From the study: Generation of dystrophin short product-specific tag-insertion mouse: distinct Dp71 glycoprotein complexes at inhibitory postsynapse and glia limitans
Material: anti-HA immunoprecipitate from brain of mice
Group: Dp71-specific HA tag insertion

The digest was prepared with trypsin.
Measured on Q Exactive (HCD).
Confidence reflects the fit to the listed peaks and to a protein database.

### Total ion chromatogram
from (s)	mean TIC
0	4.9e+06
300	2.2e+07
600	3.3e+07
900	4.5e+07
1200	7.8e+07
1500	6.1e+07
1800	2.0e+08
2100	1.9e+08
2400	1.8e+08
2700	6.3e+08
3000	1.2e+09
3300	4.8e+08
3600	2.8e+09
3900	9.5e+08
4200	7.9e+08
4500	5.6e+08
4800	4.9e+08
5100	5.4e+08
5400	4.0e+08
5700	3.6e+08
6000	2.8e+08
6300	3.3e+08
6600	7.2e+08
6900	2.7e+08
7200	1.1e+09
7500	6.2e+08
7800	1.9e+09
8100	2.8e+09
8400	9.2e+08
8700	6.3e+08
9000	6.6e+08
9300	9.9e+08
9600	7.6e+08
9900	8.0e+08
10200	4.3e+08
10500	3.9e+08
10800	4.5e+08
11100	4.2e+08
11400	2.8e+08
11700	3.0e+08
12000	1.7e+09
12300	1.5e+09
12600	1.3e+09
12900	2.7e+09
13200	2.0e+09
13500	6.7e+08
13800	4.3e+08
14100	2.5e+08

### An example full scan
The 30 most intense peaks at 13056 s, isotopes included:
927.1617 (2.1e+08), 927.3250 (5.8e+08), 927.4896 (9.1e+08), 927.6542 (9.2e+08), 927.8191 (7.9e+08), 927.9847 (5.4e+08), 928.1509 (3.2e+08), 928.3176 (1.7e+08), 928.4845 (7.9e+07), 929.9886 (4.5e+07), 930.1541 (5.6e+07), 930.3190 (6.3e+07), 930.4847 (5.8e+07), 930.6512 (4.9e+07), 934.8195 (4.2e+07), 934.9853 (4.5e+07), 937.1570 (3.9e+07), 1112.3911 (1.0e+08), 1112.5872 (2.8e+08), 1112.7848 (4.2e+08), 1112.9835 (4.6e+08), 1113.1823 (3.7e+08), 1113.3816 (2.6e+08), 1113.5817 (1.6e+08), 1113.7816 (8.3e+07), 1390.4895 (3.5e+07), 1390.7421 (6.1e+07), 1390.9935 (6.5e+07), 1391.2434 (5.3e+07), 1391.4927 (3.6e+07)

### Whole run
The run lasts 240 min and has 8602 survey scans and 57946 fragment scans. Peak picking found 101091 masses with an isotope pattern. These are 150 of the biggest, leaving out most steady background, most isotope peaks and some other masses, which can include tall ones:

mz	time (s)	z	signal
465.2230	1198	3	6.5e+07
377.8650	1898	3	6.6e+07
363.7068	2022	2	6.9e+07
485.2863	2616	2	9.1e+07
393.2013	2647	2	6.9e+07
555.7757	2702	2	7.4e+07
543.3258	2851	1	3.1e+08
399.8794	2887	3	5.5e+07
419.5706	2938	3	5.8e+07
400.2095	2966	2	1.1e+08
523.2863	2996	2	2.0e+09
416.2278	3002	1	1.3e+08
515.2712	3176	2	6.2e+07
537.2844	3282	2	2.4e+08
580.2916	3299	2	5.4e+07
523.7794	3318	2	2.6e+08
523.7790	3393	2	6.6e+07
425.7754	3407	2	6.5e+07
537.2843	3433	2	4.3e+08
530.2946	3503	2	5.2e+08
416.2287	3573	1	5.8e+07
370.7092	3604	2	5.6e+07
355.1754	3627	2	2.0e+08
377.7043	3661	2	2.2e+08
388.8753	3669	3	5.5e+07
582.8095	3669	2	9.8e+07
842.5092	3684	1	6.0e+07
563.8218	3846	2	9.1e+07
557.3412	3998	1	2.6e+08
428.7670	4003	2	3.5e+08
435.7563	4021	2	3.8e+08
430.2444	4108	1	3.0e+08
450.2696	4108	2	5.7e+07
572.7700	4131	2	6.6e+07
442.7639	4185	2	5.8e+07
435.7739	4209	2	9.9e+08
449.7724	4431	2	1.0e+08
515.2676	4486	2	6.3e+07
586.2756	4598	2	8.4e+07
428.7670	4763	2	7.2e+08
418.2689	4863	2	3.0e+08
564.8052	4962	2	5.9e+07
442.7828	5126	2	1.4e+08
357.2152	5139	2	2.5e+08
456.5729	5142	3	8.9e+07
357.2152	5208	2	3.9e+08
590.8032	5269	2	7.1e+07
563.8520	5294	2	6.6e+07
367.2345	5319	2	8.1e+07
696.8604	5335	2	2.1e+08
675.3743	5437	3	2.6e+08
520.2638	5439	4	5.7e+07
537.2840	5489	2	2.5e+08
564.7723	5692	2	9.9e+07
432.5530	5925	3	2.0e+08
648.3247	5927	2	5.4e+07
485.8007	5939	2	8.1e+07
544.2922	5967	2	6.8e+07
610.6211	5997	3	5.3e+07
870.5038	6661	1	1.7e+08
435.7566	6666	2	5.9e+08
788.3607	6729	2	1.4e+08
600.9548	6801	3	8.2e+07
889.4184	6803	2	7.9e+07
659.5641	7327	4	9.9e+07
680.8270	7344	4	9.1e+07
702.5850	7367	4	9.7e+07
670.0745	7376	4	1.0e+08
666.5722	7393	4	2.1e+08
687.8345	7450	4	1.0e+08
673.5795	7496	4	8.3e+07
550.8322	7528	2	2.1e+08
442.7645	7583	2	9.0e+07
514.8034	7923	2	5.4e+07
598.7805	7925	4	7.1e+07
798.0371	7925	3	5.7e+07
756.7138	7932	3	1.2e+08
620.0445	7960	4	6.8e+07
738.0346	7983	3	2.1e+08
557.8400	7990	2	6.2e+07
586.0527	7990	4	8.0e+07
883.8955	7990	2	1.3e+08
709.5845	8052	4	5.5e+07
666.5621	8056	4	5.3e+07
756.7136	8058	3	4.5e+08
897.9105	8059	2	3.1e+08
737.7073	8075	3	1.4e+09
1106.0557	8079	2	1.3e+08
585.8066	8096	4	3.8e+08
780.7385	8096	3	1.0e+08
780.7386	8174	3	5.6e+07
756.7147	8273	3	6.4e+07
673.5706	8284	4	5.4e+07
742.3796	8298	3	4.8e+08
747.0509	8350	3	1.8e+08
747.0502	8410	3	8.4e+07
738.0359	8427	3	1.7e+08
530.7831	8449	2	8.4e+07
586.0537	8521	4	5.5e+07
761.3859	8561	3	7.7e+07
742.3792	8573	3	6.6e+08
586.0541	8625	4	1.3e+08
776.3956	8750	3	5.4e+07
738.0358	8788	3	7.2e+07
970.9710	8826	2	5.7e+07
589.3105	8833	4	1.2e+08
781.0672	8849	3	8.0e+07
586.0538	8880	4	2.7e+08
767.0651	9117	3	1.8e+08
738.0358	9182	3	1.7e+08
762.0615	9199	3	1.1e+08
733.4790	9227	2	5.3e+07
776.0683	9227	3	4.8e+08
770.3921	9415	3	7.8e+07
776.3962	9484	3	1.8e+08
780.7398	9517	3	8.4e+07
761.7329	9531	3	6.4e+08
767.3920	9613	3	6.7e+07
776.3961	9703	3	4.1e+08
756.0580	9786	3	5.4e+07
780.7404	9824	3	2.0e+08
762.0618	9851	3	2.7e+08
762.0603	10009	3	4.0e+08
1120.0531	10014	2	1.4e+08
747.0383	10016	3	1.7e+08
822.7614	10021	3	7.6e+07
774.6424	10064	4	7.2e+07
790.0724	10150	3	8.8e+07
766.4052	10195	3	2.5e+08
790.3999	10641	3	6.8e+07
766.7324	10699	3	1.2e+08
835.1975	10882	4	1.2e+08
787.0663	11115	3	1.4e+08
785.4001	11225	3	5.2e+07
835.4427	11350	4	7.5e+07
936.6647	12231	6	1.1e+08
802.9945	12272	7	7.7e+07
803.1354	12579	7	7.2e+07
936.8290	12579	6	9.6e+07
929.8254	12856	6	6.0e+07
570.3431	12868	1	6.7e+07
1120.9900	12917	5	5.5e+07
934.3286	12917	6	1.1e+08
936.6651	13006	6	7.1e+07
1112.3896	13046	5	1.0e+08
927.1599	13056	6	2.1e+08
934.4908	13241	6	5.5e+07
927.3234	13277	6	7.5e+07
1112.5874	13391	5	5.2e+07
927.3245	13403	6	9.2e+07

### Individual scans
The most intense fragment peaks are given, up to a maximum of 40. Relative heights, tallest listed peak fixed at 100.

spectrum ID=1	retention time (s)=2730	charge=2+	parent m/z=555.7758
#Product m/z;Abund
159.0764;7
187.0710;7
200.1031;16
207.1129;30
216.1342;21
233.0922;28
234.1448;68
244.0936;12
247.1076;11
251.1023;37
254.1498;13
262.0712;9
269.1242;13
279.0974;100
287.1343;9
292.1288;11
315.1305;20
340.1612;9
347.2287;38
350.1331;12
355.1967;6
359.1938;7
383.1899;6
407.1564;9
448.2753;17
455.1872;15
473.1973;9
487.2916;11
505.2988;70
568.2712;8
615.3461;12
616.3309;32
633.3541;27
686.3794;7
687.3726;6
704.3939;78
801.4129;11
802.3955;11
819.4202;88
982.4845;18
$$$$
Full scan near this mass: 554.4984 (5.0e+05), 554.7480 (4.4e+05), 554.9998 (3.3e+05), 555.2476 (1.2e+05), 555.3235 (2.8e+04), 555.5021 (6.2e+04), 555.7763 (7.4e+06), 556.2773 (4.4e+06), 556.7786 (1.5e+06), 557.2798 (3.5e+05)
Suggested sequence: GAYDAQGTLSK, 99%
Peak assignments:
159.0764,internal GT
187.0710,internal DA
200.1031,internal AQ
216.1342,y2-H2O
234.1448,y2
251.1023,internal YD-CO
269.1242,internal QGT-H2O
279.0974,internal YD
287.1343,internal QGT
292.1288,b3
315.1305,internal DAQ
347.2287,y3
350.1331,internal AYD
359.1938,internal GTLS
407.1564,b4
448.2753,y4
487.2916,y5-H2O
505.2988,y5
615.3461,y6-H2O
616.3309,y6-NH3
633.3541,y6
686.3794,y7-H2O
687.3726,y7-NH3
704.3939,y7
801.4129,y8-H2O
802.3955,y8-NH3
819.4202,y8
982.4845,y9

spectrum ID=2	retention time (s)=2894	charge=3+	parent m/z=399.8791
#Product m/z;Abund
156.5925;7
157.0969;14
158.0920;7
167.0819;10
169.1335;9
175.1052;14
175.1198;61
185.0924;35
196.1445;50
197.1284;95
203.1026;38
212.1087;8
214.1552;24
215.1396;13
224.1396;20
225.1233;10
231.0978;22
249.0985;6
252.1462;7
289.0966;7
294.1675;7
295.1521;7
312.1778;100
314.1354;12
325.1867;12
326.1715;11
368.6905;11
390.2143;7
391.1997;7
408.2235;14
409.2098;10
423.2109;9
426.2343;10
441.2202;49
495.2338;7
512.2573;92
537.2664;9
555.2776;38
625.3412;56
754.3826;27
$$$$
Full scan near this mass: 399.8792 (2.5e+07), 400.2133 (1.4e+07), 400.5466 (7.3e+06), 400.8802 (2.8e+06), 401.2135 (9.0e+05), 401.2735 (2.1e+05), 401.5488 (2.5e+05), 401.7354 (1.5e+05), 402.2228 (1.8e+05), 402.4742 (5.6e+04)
Suggested sequence: QITTELAEHR, 99%
Peak assignments:
156.5925,y2^2
158.0920,y1-NH3
175.1198,y1
185.0924,internal TT-H2O
197.1284,internal IT-H2O
203.1026,internal TT
212.1087,y3-H2O^2
214.1552,a2
215.1396,internal IT
224.1396,b2-H2O
225.1233,b2-NH3
231.0978,internal TE
294.1675,y2-H2O
295.1521,y2-NH3
312.1778,y2
325.1867,b3-H2O
326.1715,b3-NH3
368.6905,y6-H2O^2
423.2109,y3-H2O
426.2343,b4-H2O
441.2202,y3
495.2338,y4-NH3
512.2573,y4
555.2776,b5-H2O
625.3412,y5
754.3826,y6

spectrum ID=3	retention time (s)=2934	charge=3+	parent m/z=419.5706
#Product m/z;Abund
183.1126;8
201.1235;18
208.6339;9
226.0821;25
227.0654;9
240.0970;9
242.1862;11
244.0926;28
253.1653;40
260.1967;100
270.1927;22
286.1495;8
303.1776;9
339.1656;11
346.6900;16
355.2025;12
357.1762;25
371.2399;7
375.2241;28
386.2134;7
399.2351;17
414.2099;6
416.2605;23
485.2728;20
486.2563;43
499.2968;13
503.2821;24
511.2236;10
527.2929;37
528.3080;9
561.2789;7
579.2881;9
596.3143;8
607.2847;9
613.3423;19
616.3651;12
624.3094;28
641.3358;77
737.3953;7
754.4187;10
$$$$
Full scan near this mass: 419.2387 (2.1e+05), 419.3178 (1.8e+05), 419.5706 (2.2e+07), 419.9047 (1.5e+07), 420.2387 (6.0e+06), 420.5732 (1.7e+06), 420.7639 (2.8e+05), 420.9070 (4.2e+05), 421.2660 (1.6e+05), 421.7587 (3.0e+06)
Suggested sequence: IREQNLQDIK, 99%
Peak assignments:
242.1862,y2-H2O
244.0926,internal QD
253.1653,b2-NH3
260.1967,y2
270.1927,b2
286.1495,internal RE
357.1762,internal LQD
371.2399,a3
375.2241,y3
399.2351,b3
414.2099,internal REQ
485.2728,y4-H2O
486.2563,y4-NH3
499.2968,a4
503.2821,y4
527.2929,b4
613.3423,a5
616.3651,y5
624.3094,b5-NH3
641.3358,b5
737.3953,b6-NH3
754.4187,b6

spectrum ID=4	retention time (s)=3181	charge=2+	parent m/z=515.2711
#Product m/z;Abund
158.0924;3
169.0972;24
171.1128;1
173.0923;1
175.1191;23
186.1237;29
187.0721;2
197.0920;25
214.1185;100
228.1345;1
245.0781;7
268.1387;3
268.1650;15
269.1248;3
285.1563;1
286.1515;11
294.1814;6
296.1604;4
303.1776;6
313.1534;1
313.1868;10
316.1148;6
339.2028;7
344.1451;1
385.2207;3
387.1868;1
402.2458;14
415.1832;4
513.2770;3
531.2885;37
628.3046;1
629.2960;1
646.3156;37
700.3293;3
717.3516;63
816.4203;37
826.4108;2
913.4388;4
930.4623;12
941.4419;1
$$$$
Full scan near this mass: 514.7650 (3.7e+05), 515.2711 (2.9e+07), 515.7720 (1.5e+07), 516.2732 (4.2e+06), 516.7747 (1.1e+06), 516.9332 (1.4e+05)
Suggested sequence: VNVADEVQR, 99%
Peak assignments:
158.0924,y1-NH3
171.1128,internal VA
175.1191,y1
186.1237,a2
187.0721,internal AD
197.0920,b2-NH3
214.1185,b2
228.1345,internal VQ
245.0781,internal DE
285.1563,internal NVA
286.1515,y2-NH3
296.1604,b3-NH3
303.1776,y2
313.1868,b3
316.1148,internal ADE
344.1451,internal DEV
385.2207,y3-NH3
402.2458,y3
415.1832,internal VADE
513.2770,y4-H2O
531.2885,y4
646.3156,y5
700.3293,y6-NH3
717.3516,y6
816.4203,y7
913.4388,y8-NH3
930.4623,y8

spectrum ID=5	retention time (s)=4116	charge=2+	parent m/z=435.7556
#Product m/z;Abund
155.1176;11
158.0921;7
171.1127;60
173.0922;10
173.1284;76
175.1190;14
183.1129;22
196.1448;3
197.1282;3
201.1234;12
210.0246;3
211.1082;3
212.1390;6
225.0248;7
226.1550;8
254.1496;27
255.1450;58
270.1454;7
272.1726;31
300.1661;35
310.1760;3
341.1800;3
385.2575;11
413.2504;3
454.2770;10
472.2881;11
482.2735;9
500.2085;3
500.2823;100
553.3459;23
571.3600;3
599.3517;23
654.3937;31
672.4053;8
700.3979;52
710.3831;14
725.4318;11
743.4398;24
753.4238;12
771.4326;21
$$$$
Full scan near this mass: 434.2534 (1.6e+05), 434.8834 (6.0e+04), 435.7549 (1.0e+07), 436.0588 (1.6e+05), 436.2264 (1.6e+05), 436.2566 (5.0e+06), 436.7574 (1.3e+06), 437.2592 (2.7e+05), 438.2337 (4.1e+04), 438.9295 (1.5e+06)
Suggested sequence: AVVESLPR, 98%
Peak assignments:
158.0921,y1-NH3
171.1127,b2
175.1190,y1
255.1450,y2-NH3
272.1726,y2
385.2575,y3
454.2770,y4-H2O
472.2881,y4
700.3979,y6

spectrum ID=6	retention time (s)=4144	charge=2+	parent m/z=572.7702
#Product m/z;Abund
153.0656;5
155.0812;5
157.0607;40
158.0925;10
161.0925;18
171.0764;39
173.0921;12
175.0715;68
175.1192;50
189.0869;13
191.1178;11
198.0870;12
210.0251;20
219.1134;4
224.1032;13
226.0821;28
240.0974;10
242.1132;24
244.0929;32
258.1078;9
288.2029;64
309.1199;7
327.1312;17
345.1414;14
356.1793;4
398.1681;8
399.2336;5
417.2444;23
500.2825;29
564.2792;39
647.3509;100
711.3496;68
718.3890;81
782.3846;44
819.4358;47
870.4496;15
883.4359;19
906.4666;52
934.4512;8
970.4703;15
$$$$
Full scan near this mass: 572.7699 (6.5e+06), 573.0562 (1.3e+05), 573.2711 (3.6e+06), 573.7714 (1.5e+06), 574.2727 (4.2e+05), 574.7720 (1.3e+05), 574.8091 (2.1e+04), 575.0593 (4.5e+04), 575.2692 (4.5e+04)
Suggested sequence: SSSTAYMELR, 99%
Peak assignments:
155.0812,internal TA-H2O
157.0607,b2-H2O
158.0925,y1-NH3
161.0925,internal ST-CO
171.0764,internal ST-H2O
173.0921,internal TA
175.0715,b2
175.1192,y1
189.0869,internal ST
244.0929,b3-H2O
288.2029,y2
345.1414,b4-H2O
356.1793,y5^2
399.2336,y3-H2O
417.2444,y3
711.3496,y5
782.3846,y6
883.4359,y7
970.4703,y8

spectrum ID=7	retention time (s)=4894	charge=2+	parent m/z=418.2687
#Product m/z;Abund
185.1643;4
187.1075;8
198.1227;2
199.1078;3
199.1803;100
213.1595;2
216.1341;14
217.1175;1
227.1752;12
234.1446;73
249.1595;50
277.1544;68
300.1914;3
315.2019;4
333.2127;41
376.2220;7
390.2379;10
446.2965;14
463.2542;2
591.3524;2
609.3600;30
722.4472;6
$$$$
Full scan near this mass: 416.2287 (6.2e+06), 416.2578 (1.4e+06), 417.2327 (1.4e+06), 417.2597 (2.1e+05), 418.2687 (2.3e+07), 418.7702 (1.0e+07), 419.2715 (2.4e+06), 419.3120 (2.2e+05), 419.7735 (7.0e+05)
Suggested sequence: LIYLVSK, 99%
Peak assignments:
185.1643,internal LV-CO
187.1075,internal VS
199.1803,a2
213.1595,internal LV
216.1341,y2-H2O
217.1175,y2-NH3
227.1752,b2
234.1446,y2
249.1595,internal IY-CO
277.1544,internal IY
300.1914,internal LVS
315.2019,y3-H2O
333.2127,y3
376.2220,internal YLV
390.2379,b3
446.2965,y4
463.2542,internal YLVS
591.3524,y5-H2O
609.3600,y5
722.4472,y6

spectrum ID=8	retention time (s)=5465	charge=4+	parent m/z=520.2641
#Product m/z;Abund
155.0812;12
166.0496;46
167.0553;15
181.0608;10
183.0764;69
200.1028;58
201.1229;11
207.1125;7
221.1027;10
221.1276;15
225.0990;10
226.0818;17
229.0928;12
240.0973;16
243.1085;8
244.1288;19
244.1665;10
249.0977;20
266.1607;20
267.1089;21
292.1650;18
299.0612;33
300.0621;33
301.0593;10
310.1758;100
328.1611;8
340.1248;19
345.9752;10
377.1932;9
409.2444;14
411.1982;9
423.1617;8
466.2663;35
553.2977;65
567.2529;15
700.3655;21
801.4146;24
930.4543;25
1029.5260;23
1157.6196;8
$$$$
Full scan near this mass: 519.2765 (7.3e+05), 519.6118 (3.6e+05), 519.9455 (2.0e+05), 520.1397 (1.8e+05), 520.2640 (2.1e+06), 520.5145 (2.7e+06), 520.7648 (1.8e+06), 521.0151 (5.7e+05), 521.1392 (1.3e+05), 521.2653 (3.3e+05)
Suggested sequence: AQQNNVEHKVETFSGVYK, 99%
Peak assignments:
183.0764,b2-NH3
200.1028,b2
229.0928,internal NN
243.1085,internal QN
244.1288,internal SGV
249.0977,internal EH-H2O
266.1607,internal HK
267.1089,internal EH
292.1650,y2-H2O
310.1758,y2
328.1611,b3
409.2444,y3
466.2663,y4
553.2977,y5
700.3655,y6
801.4146,y7
930.4543,y8
1029.5260,y9
1157.6196,y10

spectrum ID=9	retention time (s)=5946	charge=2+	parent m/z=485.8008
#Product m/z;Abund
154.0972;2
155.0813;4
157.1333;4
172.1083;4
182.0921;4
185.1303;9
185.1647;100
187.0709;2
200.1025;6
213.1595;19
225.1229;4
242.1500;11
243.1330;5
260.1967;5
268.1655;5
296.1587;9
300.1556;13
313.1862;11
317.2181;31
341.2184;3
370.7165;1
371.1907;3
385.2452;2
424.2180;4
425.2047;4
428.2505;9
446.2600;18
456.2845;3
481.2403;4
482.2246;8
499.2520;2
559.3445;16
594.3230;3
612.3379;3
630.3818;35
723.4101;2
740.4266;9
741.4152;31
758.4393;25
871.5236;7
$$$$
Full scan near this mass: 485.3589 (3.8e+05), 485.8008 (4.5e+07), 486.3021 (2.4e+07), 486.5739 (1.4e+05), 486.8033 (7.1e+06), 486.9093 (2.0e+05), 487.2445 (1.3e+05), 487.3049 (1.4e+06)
Suggested sequence: VLQALEGLK, 99%
Peak assignments:
157.1333,internal AL-CO
172.1083,internal QA-CO
185.1303,internal AL
185.1647,a2
187.0709,internal EG
200.1025,internal QA
213.1595,b2
225.1229,internal LE-H2O
242.1500,internal LQ
243.1330,internal LE
260.1967,y2
300.1556,internal LEG
313.1862,internal LQA
317.2181,y3
341.2184,b3
370.7165,y7-H2O^2
371.1907,internal ALEG
428.2505,y4-H2O
446.2600,y4
559.3445,y5
630.3818,y6
740.4266,y7-H2O
741.4152,y7-NH3
758.4393,y7
871.5236,y8

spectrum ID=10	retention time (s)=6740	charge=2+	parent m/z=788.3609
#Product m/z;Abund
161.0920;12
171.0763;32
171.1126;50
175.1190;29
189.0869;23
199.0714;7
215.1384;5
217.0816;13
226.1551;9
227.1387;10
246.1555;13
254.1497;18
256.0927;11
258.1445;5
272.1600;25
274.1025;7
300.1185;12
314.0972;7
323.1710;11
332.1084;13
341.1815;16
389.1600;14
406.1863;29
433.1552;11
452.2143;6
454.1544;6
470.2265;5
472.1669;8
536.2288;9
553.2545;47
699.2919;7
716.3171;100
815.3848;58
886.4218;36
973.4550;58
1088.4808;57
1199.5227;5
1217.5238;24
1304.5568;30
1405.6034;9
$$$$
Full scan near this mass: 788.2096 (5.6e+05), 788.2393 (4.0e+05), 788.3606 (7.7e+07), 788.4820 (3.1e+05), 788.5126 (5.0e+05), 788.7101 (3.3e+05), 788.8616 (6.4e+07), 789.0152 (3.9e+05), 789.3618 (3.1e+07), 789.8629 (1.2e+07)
Suggested sequence: (+57.02)-LTSEDSAVYFC(+57.02)AR, 90%
Peak assignments:
161.0920,internal TS-CO
171.0763,internal TS-H2O
171.1126,b1
175.1190,y1
189.0869,internal TS
199.0714,internal SE-H2O
217.0816,internal SE
246.1555,y2
254.1497,b2-H2O
256.0927,internal DSA-H2O
258.1445,internal SAV
272.1600,b2
274.1025,internal DSA
314.0972,internal SED-H2O
332.1084,internal SED
341.1815,b3-H2O
389.1600,y3-NH3
406.1863,y3
433.1552,internal TSED
470.2265,b4-H2O
536.2288,y4-NH3
553.2545,y4
699.2919,y5-NH3
716.3171,y5
815.3848,y6
886.4218,y7
973.4550,y8
1088.4808,y9
1199.5227,y10-H2O
1217.5238,y10
1304.5568,y11
1405.6034,y12

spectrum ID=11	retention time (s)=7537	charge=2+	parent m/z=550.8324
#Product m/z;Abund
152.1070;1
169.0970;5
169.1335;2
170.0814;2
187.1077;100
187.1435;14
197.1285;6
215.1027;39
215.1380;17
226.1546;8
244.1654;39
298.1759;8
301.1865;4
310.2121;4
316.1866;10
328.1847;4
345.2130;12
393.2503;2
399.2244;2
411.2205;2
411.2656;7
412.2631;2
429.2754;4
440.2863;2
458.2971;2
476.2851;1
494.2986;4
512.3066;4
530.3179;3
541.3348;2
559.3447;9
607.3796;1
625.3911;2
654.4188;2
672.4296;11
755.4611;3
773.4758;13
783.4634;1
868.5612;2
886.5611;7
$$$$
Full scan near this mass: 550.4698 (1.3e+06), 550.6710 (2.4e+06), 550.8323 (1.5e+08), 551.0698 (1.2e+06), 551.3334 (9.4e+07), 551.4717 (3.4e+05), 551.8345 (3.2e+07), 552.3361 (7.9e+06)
Suggested sequence: DVLTITLTPK, 99%
Peak assignments:
187.1077,a2
187.1435,internal LT-CO
197.1285,internal LT-H2O
215.1027,b2
215.1380,internal LT
226.1546,y2-H2O
244.1654,y2
298.1759,internal TIT-H2O
316.1866,internal TIT
328.1847,b3
345.2130,y3
411.2205,b4-H2O
440.2863,y4-H2O
458.2971,y4
541.3348,y5-H2O
559.3447,y5
654.4188,y6-H2O
672.4296,y6
755.4611,y7-H2O
773.4758,y7
886.5611,y8

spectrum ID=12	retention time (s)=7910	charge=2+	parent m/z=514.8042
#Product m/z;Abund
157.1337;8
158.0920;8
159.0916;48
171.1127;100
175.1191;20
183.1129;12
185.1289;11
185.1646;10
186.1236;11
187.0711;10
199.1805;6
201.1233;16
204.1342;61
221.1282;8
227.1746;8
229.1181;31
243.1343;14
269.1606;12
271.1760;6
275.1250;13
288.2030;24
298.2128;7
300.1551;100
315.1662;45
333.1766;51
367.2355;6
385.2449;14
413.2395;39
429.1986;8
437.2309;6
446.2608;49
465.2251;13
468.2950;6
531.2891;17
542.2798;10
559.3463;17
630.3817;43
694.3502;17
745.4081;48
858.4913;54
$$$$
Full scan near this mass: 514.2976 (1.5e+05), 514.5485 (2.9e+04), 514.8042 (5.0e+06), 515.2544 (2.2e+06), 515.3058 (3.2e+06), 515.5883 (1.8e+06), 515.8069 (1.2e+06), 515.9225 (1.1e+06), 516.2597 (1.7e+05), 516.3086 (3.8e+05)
Suggested sequence: AVLDALLEGK, 99%
Peak assignments:
157.1337,internal AL-CO
171.1127,b2
185.1289,internal AL
186.1236,y2-H2O
187.0711,internal DA
199.1805,internal LL-CO
201.1233,internal LD-CO
204.1342,y2
227.1746,internal LL
229.1181,internal LD
243.1343,internal LE
298.2128,internal ALL
300.1551,internal LDA
315.1662,y3-H2O
333.1766,y3
413.2395,internal LDAL
446.2608,y4
559.3463,y5
630.3817,y6
745.4081,y7
858.4913,y8

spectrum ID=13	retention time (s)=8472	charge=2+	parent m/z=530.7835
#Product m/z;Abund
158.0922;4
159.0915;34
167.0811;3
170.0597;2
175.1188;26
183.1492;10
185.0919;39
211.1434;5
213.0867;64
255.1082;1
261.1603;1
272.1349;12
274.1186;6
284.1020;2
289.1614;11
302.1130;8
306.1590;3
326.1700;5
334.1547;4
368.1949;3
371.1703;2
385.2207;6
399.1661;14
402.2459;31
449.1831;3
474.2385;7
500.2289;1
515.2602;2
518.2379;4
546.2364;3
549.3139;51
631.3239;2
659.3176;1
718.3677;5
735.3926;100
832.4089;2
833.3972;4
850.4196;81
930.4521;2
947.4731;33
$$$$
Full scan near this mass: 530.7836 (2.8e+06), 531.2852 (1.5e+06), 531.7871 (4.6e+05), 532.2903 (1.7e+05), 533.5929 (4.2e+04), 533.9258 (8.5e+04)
Suggested sequence: IPDWFLNR, 99%
Peak assignments:
158.0922,y1-NH3
159.0915,immonium W
175.1188,y1
183.1492,a2
185.0919,internal PD-CO
211.1434,b2
213.0867,internal PD
261.1603,internal FL
272.1349,y2-NH3
274.1186,internal DW-CO
289.1614,y2
302.1130,internal DW
306.1590,internal WF-CO
326.1700,b3
334.1547,internal WF
385.2207,y3-NH3
399.1661,internal PDW
402.2459,y3
449.1831,internal DWF
474.2385,y7^2
546.2364,internal PDWF
549.3139,y4
631.3239,a5
659.3176,b5
718.3677,y5-NH3
735.3926,y5
832.4089,y6-H2O
833.3972,y6-NH3
850.4196,y6
930.4521,y7-NH3
947.4731,y7

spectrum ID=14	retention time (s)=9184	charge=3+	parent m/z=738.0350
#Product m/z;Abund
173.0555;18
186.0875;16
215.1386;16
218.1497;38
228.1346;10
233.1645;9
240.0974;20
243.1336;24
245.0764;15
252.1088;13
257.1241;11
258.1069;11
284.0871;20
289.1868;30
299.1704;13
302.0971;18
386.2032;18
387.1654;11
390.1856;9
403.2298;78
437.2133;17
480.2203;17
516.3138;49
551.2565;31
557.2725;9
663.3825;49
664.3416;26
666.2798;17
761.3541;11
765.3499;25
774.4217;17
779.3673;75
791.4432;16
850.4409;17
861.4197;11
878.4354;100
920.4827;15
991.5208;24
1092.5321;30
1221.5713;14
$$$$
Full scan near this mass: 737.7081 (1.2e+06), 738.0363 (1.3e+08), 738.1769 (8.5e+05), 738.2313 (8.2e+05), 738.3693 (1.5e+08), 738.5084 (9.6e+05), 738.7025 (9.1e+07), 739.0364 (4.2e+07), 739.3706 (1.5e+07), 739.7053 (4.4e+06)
Suggested sequence: LGEHNIDVLEGN(+0.98)EQFINAAK, 95%
Peak assignments:
173.0555,internal GN(+0.98)
186.0875,internal NA
215.1386,internal LE-CO
218.1497,y2
228.1346,internal NI
240.0974,internal EQ-H2O
243.1336,internal LE
245.0764,internal N(+0.98)E
252.1088,internal HN
257.1241,internal NAA
258.1069,internal EQ
284.0871,internal EGN(+0.98)-H2O
289.1868,y3
299.1704,internal INA
302.0971,internal EGN(+0.98)
386.2032,y4-NH3
390.1856,b7^2
403.2298,y4
437.2133,b4
480.2203,internal HNID
516.3138,y5
551.2565,b5
663.3825,y6
664.3416,b6
761.3541,b7-H2O
779.3673,b7
791.4432,y7
850.4409,a8
878.4354,b8
920.4827,y8
991.5208,b9
1092.5321,y10
1221.5713,y11

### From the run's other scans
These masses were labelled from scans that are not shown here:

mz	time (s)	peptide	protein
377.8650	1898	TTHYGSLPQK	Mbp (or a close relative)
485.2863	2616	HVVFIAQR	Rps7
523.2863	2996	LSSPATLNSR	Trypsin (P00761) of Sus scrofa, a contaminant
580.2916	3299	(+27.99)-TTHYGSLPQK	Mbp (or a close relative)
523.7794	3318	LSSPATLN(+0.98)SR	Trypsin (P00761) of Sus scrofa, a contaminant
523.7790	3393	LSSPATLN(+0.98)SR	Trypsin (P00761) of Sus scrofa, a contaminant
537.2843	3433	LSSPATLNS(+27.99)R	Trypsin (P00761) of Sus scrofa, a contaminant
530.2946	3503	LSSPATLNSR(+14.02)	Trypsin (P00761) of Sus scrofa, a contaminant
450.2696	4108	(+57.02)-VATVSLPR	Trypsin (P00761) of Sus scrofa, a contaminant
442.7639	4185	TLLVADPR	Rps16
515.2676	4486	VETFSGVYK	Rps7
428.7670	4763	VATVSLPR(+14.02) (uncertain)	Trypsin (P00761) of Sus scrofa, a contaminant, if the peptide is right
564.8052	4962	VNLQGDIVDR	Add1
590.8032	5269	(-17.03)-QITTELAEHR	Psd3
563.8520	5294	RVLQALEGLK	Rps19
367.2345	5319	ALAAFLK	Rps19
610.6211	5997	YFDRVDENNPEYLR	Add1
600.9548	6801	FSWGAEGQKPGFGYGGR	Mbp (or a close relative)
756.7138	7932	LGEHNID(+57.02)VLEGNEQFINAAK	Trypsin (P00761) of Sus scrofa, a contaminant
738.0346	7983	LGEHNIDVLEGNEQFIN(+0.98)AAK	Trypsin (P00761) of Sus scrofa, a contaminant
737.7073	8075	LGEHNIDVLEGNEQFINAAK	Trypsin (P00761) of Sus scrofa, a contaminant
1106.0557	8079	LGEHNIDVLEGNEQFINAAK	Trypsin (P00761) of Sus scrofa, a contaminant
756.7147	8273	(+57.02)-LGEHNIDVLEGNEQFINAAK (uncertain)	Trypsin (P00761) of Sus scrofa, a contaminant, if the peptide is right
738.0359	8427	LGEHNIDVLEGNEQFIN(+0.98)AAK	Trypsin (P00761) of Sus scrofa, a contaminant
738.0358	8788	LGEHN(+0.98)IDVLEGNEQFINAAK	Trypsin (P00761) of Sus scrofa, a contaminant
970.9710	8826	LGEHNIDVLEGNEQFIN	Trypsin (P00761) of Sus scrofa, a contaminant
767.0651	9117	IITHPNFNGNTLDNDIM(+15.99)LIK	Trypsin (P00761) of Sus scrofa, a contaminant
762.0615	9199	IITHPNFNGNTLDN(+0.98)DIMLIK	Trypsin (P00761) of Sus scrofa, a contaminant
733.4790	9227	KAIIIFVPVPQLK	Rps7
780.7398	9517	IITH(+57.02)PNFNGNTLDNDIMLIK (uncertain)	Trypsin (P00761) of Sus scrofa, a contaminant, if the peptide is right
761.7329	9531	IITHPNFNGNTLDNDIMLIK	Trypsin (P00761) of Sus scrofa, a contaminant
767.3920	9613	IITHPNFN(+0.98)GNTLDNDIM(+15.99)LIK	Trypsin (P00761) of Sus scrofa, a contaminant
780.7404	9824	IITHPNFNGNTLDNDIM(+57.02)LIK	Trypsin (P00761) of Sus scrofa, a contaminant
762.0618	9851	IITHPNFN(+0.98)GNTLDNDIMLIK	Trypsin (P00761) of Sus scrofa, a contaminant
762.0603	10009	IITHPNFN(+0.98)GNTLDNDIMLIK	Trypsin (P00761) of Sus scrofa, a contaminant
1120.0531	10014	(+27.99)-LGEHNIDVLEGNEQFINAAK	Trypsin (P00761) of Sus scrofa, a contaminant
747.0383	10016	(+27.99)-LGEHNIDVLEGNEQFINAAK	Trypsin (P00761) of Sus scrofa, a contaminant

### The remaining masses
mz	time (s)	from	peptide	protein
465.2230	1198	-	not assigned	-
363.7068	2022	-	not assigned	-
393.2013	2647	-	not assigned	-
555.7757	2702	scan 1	GAYDAQGTLSK	Mbp (or a close relative)
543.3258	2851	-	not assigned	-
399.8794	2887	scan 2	QITTELAEHR	Psd3
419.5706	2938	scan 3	IREQNLQDIK	Add1
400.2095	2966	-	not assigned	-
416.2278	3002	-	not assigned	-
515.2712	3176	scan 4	VNVADEVQR	Add2
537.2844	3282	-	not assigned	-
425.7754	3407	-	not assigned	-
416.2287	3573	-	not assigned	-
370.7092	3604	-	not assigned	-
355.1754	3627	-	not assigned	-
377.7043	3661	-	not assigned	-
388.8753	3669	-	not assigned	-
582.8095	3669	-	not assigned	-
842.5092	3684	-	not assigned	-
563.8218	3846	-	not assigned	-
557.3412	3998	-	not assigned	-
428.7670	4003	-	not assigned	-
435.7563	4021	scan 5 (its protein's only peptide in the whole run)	AVVESLPR	Rnf181 (rests on one peptide)
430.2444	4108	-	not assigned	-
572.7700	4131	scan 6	SSSTAYMELR	MAb 31C6 heavy chain (A0A0B6VMB2)
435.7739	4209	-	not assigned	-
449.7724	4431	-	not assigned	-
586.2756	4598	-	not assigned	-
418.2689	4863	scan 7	LIYLVSK	Igk
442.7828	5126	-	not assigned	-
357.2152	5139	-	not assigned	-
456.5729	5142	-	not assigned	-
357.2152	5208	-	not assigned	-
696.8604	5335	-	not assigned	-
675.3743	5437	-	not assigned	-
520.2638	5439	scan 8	AQQNNVEHKVETFSGVYK	Rps7
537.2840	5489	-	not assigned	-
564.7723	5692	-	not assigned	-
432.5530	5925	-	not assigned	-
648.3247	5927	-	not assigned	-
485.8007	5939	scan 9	VLQALEGLK	Rps19
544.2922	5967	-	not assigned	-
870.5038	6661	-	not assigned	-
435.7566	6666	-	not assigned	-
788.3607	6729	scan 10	(+57.02)-LTSEDSAVYFC(+57.02)AR	Igh (or a close relative)
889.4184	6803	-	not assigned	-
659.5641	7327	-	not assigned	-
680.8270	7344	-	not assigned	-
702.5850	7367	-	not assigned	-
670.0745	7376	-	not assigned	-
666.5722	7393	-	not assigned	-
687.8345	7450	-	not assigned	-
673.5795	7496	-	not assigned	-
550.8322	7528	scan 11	DVLTITLTPK	Ighg1
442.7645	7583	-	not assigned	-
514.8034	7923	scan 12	AVLDALLEGK	Map1a (or a close relative)
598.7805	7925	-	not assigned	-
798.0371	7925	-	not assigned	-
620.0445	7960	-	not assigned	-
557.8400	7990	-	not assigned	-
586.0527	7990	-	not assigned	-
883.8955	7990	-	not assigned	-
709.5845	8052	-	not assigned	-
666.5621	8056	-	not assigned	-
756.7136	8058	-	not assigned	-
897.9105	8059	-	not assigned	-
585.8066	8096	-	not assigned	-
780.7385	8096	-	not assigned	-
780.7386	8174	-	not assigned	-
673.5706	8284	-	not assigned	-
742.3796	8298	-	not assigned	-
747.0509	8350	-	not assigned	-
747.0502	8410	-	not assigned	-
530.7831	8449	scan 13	IPDWFLNR	Rps18
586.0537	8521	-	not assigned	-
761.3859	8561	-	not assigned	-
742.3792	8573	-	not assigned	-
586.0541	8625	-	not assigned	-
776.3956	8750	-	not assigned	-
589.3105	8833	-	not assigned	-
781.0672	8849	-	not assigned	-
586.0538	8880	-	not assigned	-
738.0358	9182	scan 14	LGEHNIDVLEGN(+0.98)EQFINAAK	Trypsin (P00761) of Sus scrofa, a contaminant
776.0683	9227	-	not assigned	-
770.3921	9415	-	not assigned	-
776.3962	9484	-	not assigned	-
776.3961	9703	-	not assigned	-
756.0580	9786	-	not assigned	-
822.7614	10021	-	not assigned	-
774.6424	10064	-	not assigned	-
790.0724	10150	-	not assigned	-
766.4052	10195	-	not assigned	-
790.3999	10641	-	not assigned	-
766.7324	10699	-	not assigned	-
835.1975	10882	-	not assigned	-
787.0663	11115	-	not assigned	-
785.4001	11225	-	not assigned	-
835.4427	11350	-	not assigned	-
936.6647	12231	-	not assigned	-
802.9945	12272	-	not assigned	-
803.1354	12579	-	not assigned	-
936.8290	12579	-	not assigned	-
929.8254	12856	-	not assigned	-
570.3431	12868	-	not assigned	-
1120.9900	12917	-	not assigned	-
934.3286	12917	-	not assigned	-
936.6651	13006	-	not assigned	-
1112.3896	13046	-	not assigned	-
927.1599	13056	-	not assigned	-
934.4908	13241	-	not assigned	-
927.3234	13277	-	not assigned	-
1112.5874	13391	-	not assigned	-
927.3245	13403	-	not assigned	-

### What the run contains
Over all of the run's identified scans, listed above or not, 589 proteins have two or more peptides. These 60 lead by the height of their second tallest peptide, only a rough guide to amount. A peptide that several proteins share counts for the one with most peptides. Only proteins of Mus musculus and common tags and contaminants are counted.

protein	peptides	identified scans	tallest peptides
Trypsin (P00761, Sus scrofa), a common contaminant	47	853	2.7e+09 2.0e+09 1.4e+09
Igk protein (Igk, Q58EU8)	21	151	3.0e+08 2.8e+08 1.9e+07
Ig gamma-1 chain C region, membrane-bound form (Ighg1, P01869)	24	269	2.1e+08 1.7e+08 4.4e+07
Isoform 4 of Myelin basic protein (Mbp, P04370-4)	17	220	2.2e+08 1.7e+08 8.2e+07
Small ribosomal subunit protein eS7 (Rps7, P62082)	25	232	1.3e+08 1.3e+08 9.1e+07
Small ribosomal subunit protein eS19 (Rps19, Q9CZX8)	16	138	8.1e+07 8.1e+07 6.6e+07
Alpha-adducin (Add1, Q9QYC0)	38	189	5.9e+07 5.8e+07 5.3e+07
PH and SEC7 domain-containing protein 3 (Psd3, Q2PFD7)	40	212	7.1e+07 5.2e+07 4.9e+07
Beta-adducin (Add2, Q9QYB8)	44	210	6.2e+07 4.4e+07 3.3e+07
Alpha-1-syntrophin (Snta1, Q61234)	26	133	5.0e+07 3.8e+07 3.2e+07
Small ribosomal subunit protein uS13 (Rps18, P62270)	21	118	8.4e+07 3.6e+07 2.9e+07
Cleavage and polyadenylation specificity factor subunit 5 (Nudt21, Q9CQF3)	16	86	5.7e+07 3.5e+07 3.3e+07
Dystrophin (Dmd, P11531)	35	219	3.8e+07 3.4e+07 3.3e+07
Small ribosomal subunit protein eS17 (Rps17, P63276)	14	99	3.0e+07 3.0e+07 1.8e+07
Microtubule-associated protein 1A (Map1a, Q9QYR6)	107	349	5.4e+07 2.9e+07 2.2e+07
Poly(U)-binding-splicing factor PUF60 (Puf60, Q3UEB3)	27	110	3.0e+07 2.8e+07 2.3e+07
Complement C1q subcomponent subunit C (C1qc, Q02105)	7	63	3.3e+07 2.7e+07 1.1e+07
Complement C1q subcomponent subunit B (C1qb, P14106)	6	52	3.7e+07 2.7e+07 1.6e+07
Actin, cytoplasmic 2 (Actg1, P63260)	23	129	5.1e+07 2.5e+07 2.2e+07
Ig-like domain-containing protein (I6L998)	3	15	4.6e+07 2.5e+07 3.1e+06
Small ribosomal subunit protein eS25 (Rps25, P62852)	6	33	4.2e+07 2.4e+07 2.3e+07
Ribosomal protein eL22-like 1 (Rpl22l1, Q9D7S7)	4	11	2.4e+07 2.2e+07 5.8e+06
Keratin, type II cytoskeletal 1 (KRT1, P04264, Homo sapiens), a common contaminant	39	102	2.2e+07 2.1e+07 1.6e+07
Tripartite motif-containing protein 3 (Trim3, Q9R1R2)	33	127	2.1e+07 2.0e+07 9.8e+06
Oxysterol-binding protein-related protein 6 (Osbpl6, Q8BXR9)	49	191	2.8e+07 1.7e+07 1.5e+07
Eukaryotic translation initiation factor 2 subunit 3, X-linked (Eif2s3x, Q9Z0N1)	25	66	2.5e+07 1.7e+07 1.6e+07
trypsin (Try10, Q792Z1)	2	8	2.1e+07 1.7e+07
Small ribosomal subunit protein eS4 (Rps4x, P62702)	22	104	1.6e+07 1.5e+07 6.5e+06
Tubulin alpha-1A chain (Tuba1a, P68369) (or a close relative)	18	70	1.7e+07 1.5e+07 1.4e+07
Small ribosomal subunit protein eS1 (Rps3a, P97351)	16	60	4.0e+07 1.5e+07 1.1e+07
ADP/ATP translocase 1 (Slc25a4, P48962)	17	47	3.0e+07 1.5e+07 1.2e+07
Large ribosomal subunit protein uL5 (Rpl11, Q9CXW4)	9	21	2.0e+07 1.5e+07 1.4e+06
Spondin-1 (Spon1, Q8VCC9)	32	84	1.4e+07 1.4e+07 1.4e+07
Very-long-chain 3-oxoacyl-CoA reductase (Hsd17b12, O70503)	17	51	1.4e+07 1.4e+07 1.3e+07
Rab11 family-interacting protein 5 (Rab11fip5, Q6ZQ33)	47	149	1.9e+07 1.2e+07 9.1e+06
Heat shock cognate 71 kDa protein (Hspa8, P63017)	32	90	4.6e+07 1.2e+07 1.1e+07
Large ribosomal subunit protein uL6 (Rpl9, P51410)	10	23	1.9e+07 1.2e+07 8.0e+06
Spectrin alpha chain, non-erythrocytic 1 (Sptan1, P16546)	140	285	1.3e+07 1.1e+07 9.7e+06
Serine/threonine-protein kinase MARK2 (Mark2, Q05512)	36	85	1.5e+07 1.1e+07 6.6e+06
FERM, ARHGEF and pleckstrin domain-containing protein 1 (Farp1, F8VPU2)	31	85	1.2e+07 1.1e+07 1.1e+07
Gamma-adducin (Add3, Q9QYB5)	27	66	1.3e+07 1.1e+07 1.0e+07
Complement C1q subcomponent subunit A (C1qa, P98086)	7	39	2.8e+07 1.1e+07 7.9e+06
Band 4.1-like protein 3 (Epb41l3, Q9WV92)	48	130	1.1e+07 1.0e+07 7.8e+06
Eukaryotic translation initiation factor 2 subunit 2 (Eif2s2, Q99L45)	18	33	1.1e+07 1.0e+07 6.4e+06
Rho guanine nucleotide exchange factor 2 (Arhgef2, Q60875)	44	114	1.1e+07 9.6e+06 8.0e+06
Cleavage and polyadenylation specificity factor subunit 6 (Cpsf6, Q6NVF9)	15	55	2.2e+07 9.6e+06 8.4e+06
Small ribosomal subunit protein uS7 (Rps5, P97461)	11	28	1.1e+07 9.6e+06 7.8e+06
Dystrobrevin alpha (Dtna, Q9D2N4)	27	64	1.5e+07 9.5e+06 5.0e+06
Beta-1-syntrophin (Sntb1, Q99L88)	34	74	1.6e+07 9.3e+06 8.3e+06
Large ribosomal subunit protein uL14 (Rpl23, P62830)	9	32	1.5e+07 9.3e+06 2.4e+06
AP-2 complex subunit beta (Ap2b1, Q9DBG3)	36	87	9.1e+06 9.1e+06 6.3e+06
Tubulin beta-2A chain (Tubb2a, Q7TMM9)	6	22	9.2e+06 9.1e+06 4.1e+06
Eukaryotic translation initiation factor 2 subunit 1 (Eif2s1, Q6ZWX6)	21	52	1.2e+07 9.0e+06 5.9e+06
Large ribosomal subunit protein uL23 (Rpl23a, P62751)	9	21	2.2e+07 8.9e+06 8.3e+06
Keratin, type I cytoskeletal 9 (KRT9, P35527, Homo sapiens), a common contaminant	23	63	1.0e+07 8.8e+06 6.8e+06
Band 4.1-like protein 2 (Epb41l2, O70318)	32	68	8.7e+06 8.4e+06 7.0e+06
Small nuclear ribonucleoprotein-associated protein B (Snrpb, P27048)	8	17	9.9e+06 8.4e+06 4.8e+06
Pleckstrin and Sec7 domain containing 3 (Psd3, Q8C0E9)	3	15	1.7e+07 8.3e+06 3.7e+05
Tubulin beta-4A chain (Tubb4a, Q9D6F9)	23	88	1.3e+07 7.5e+06 5.5e+06
Pleiotrophin (Ptn, P63089)	7	130	1.3e+07 7.4e+06 4.0e+06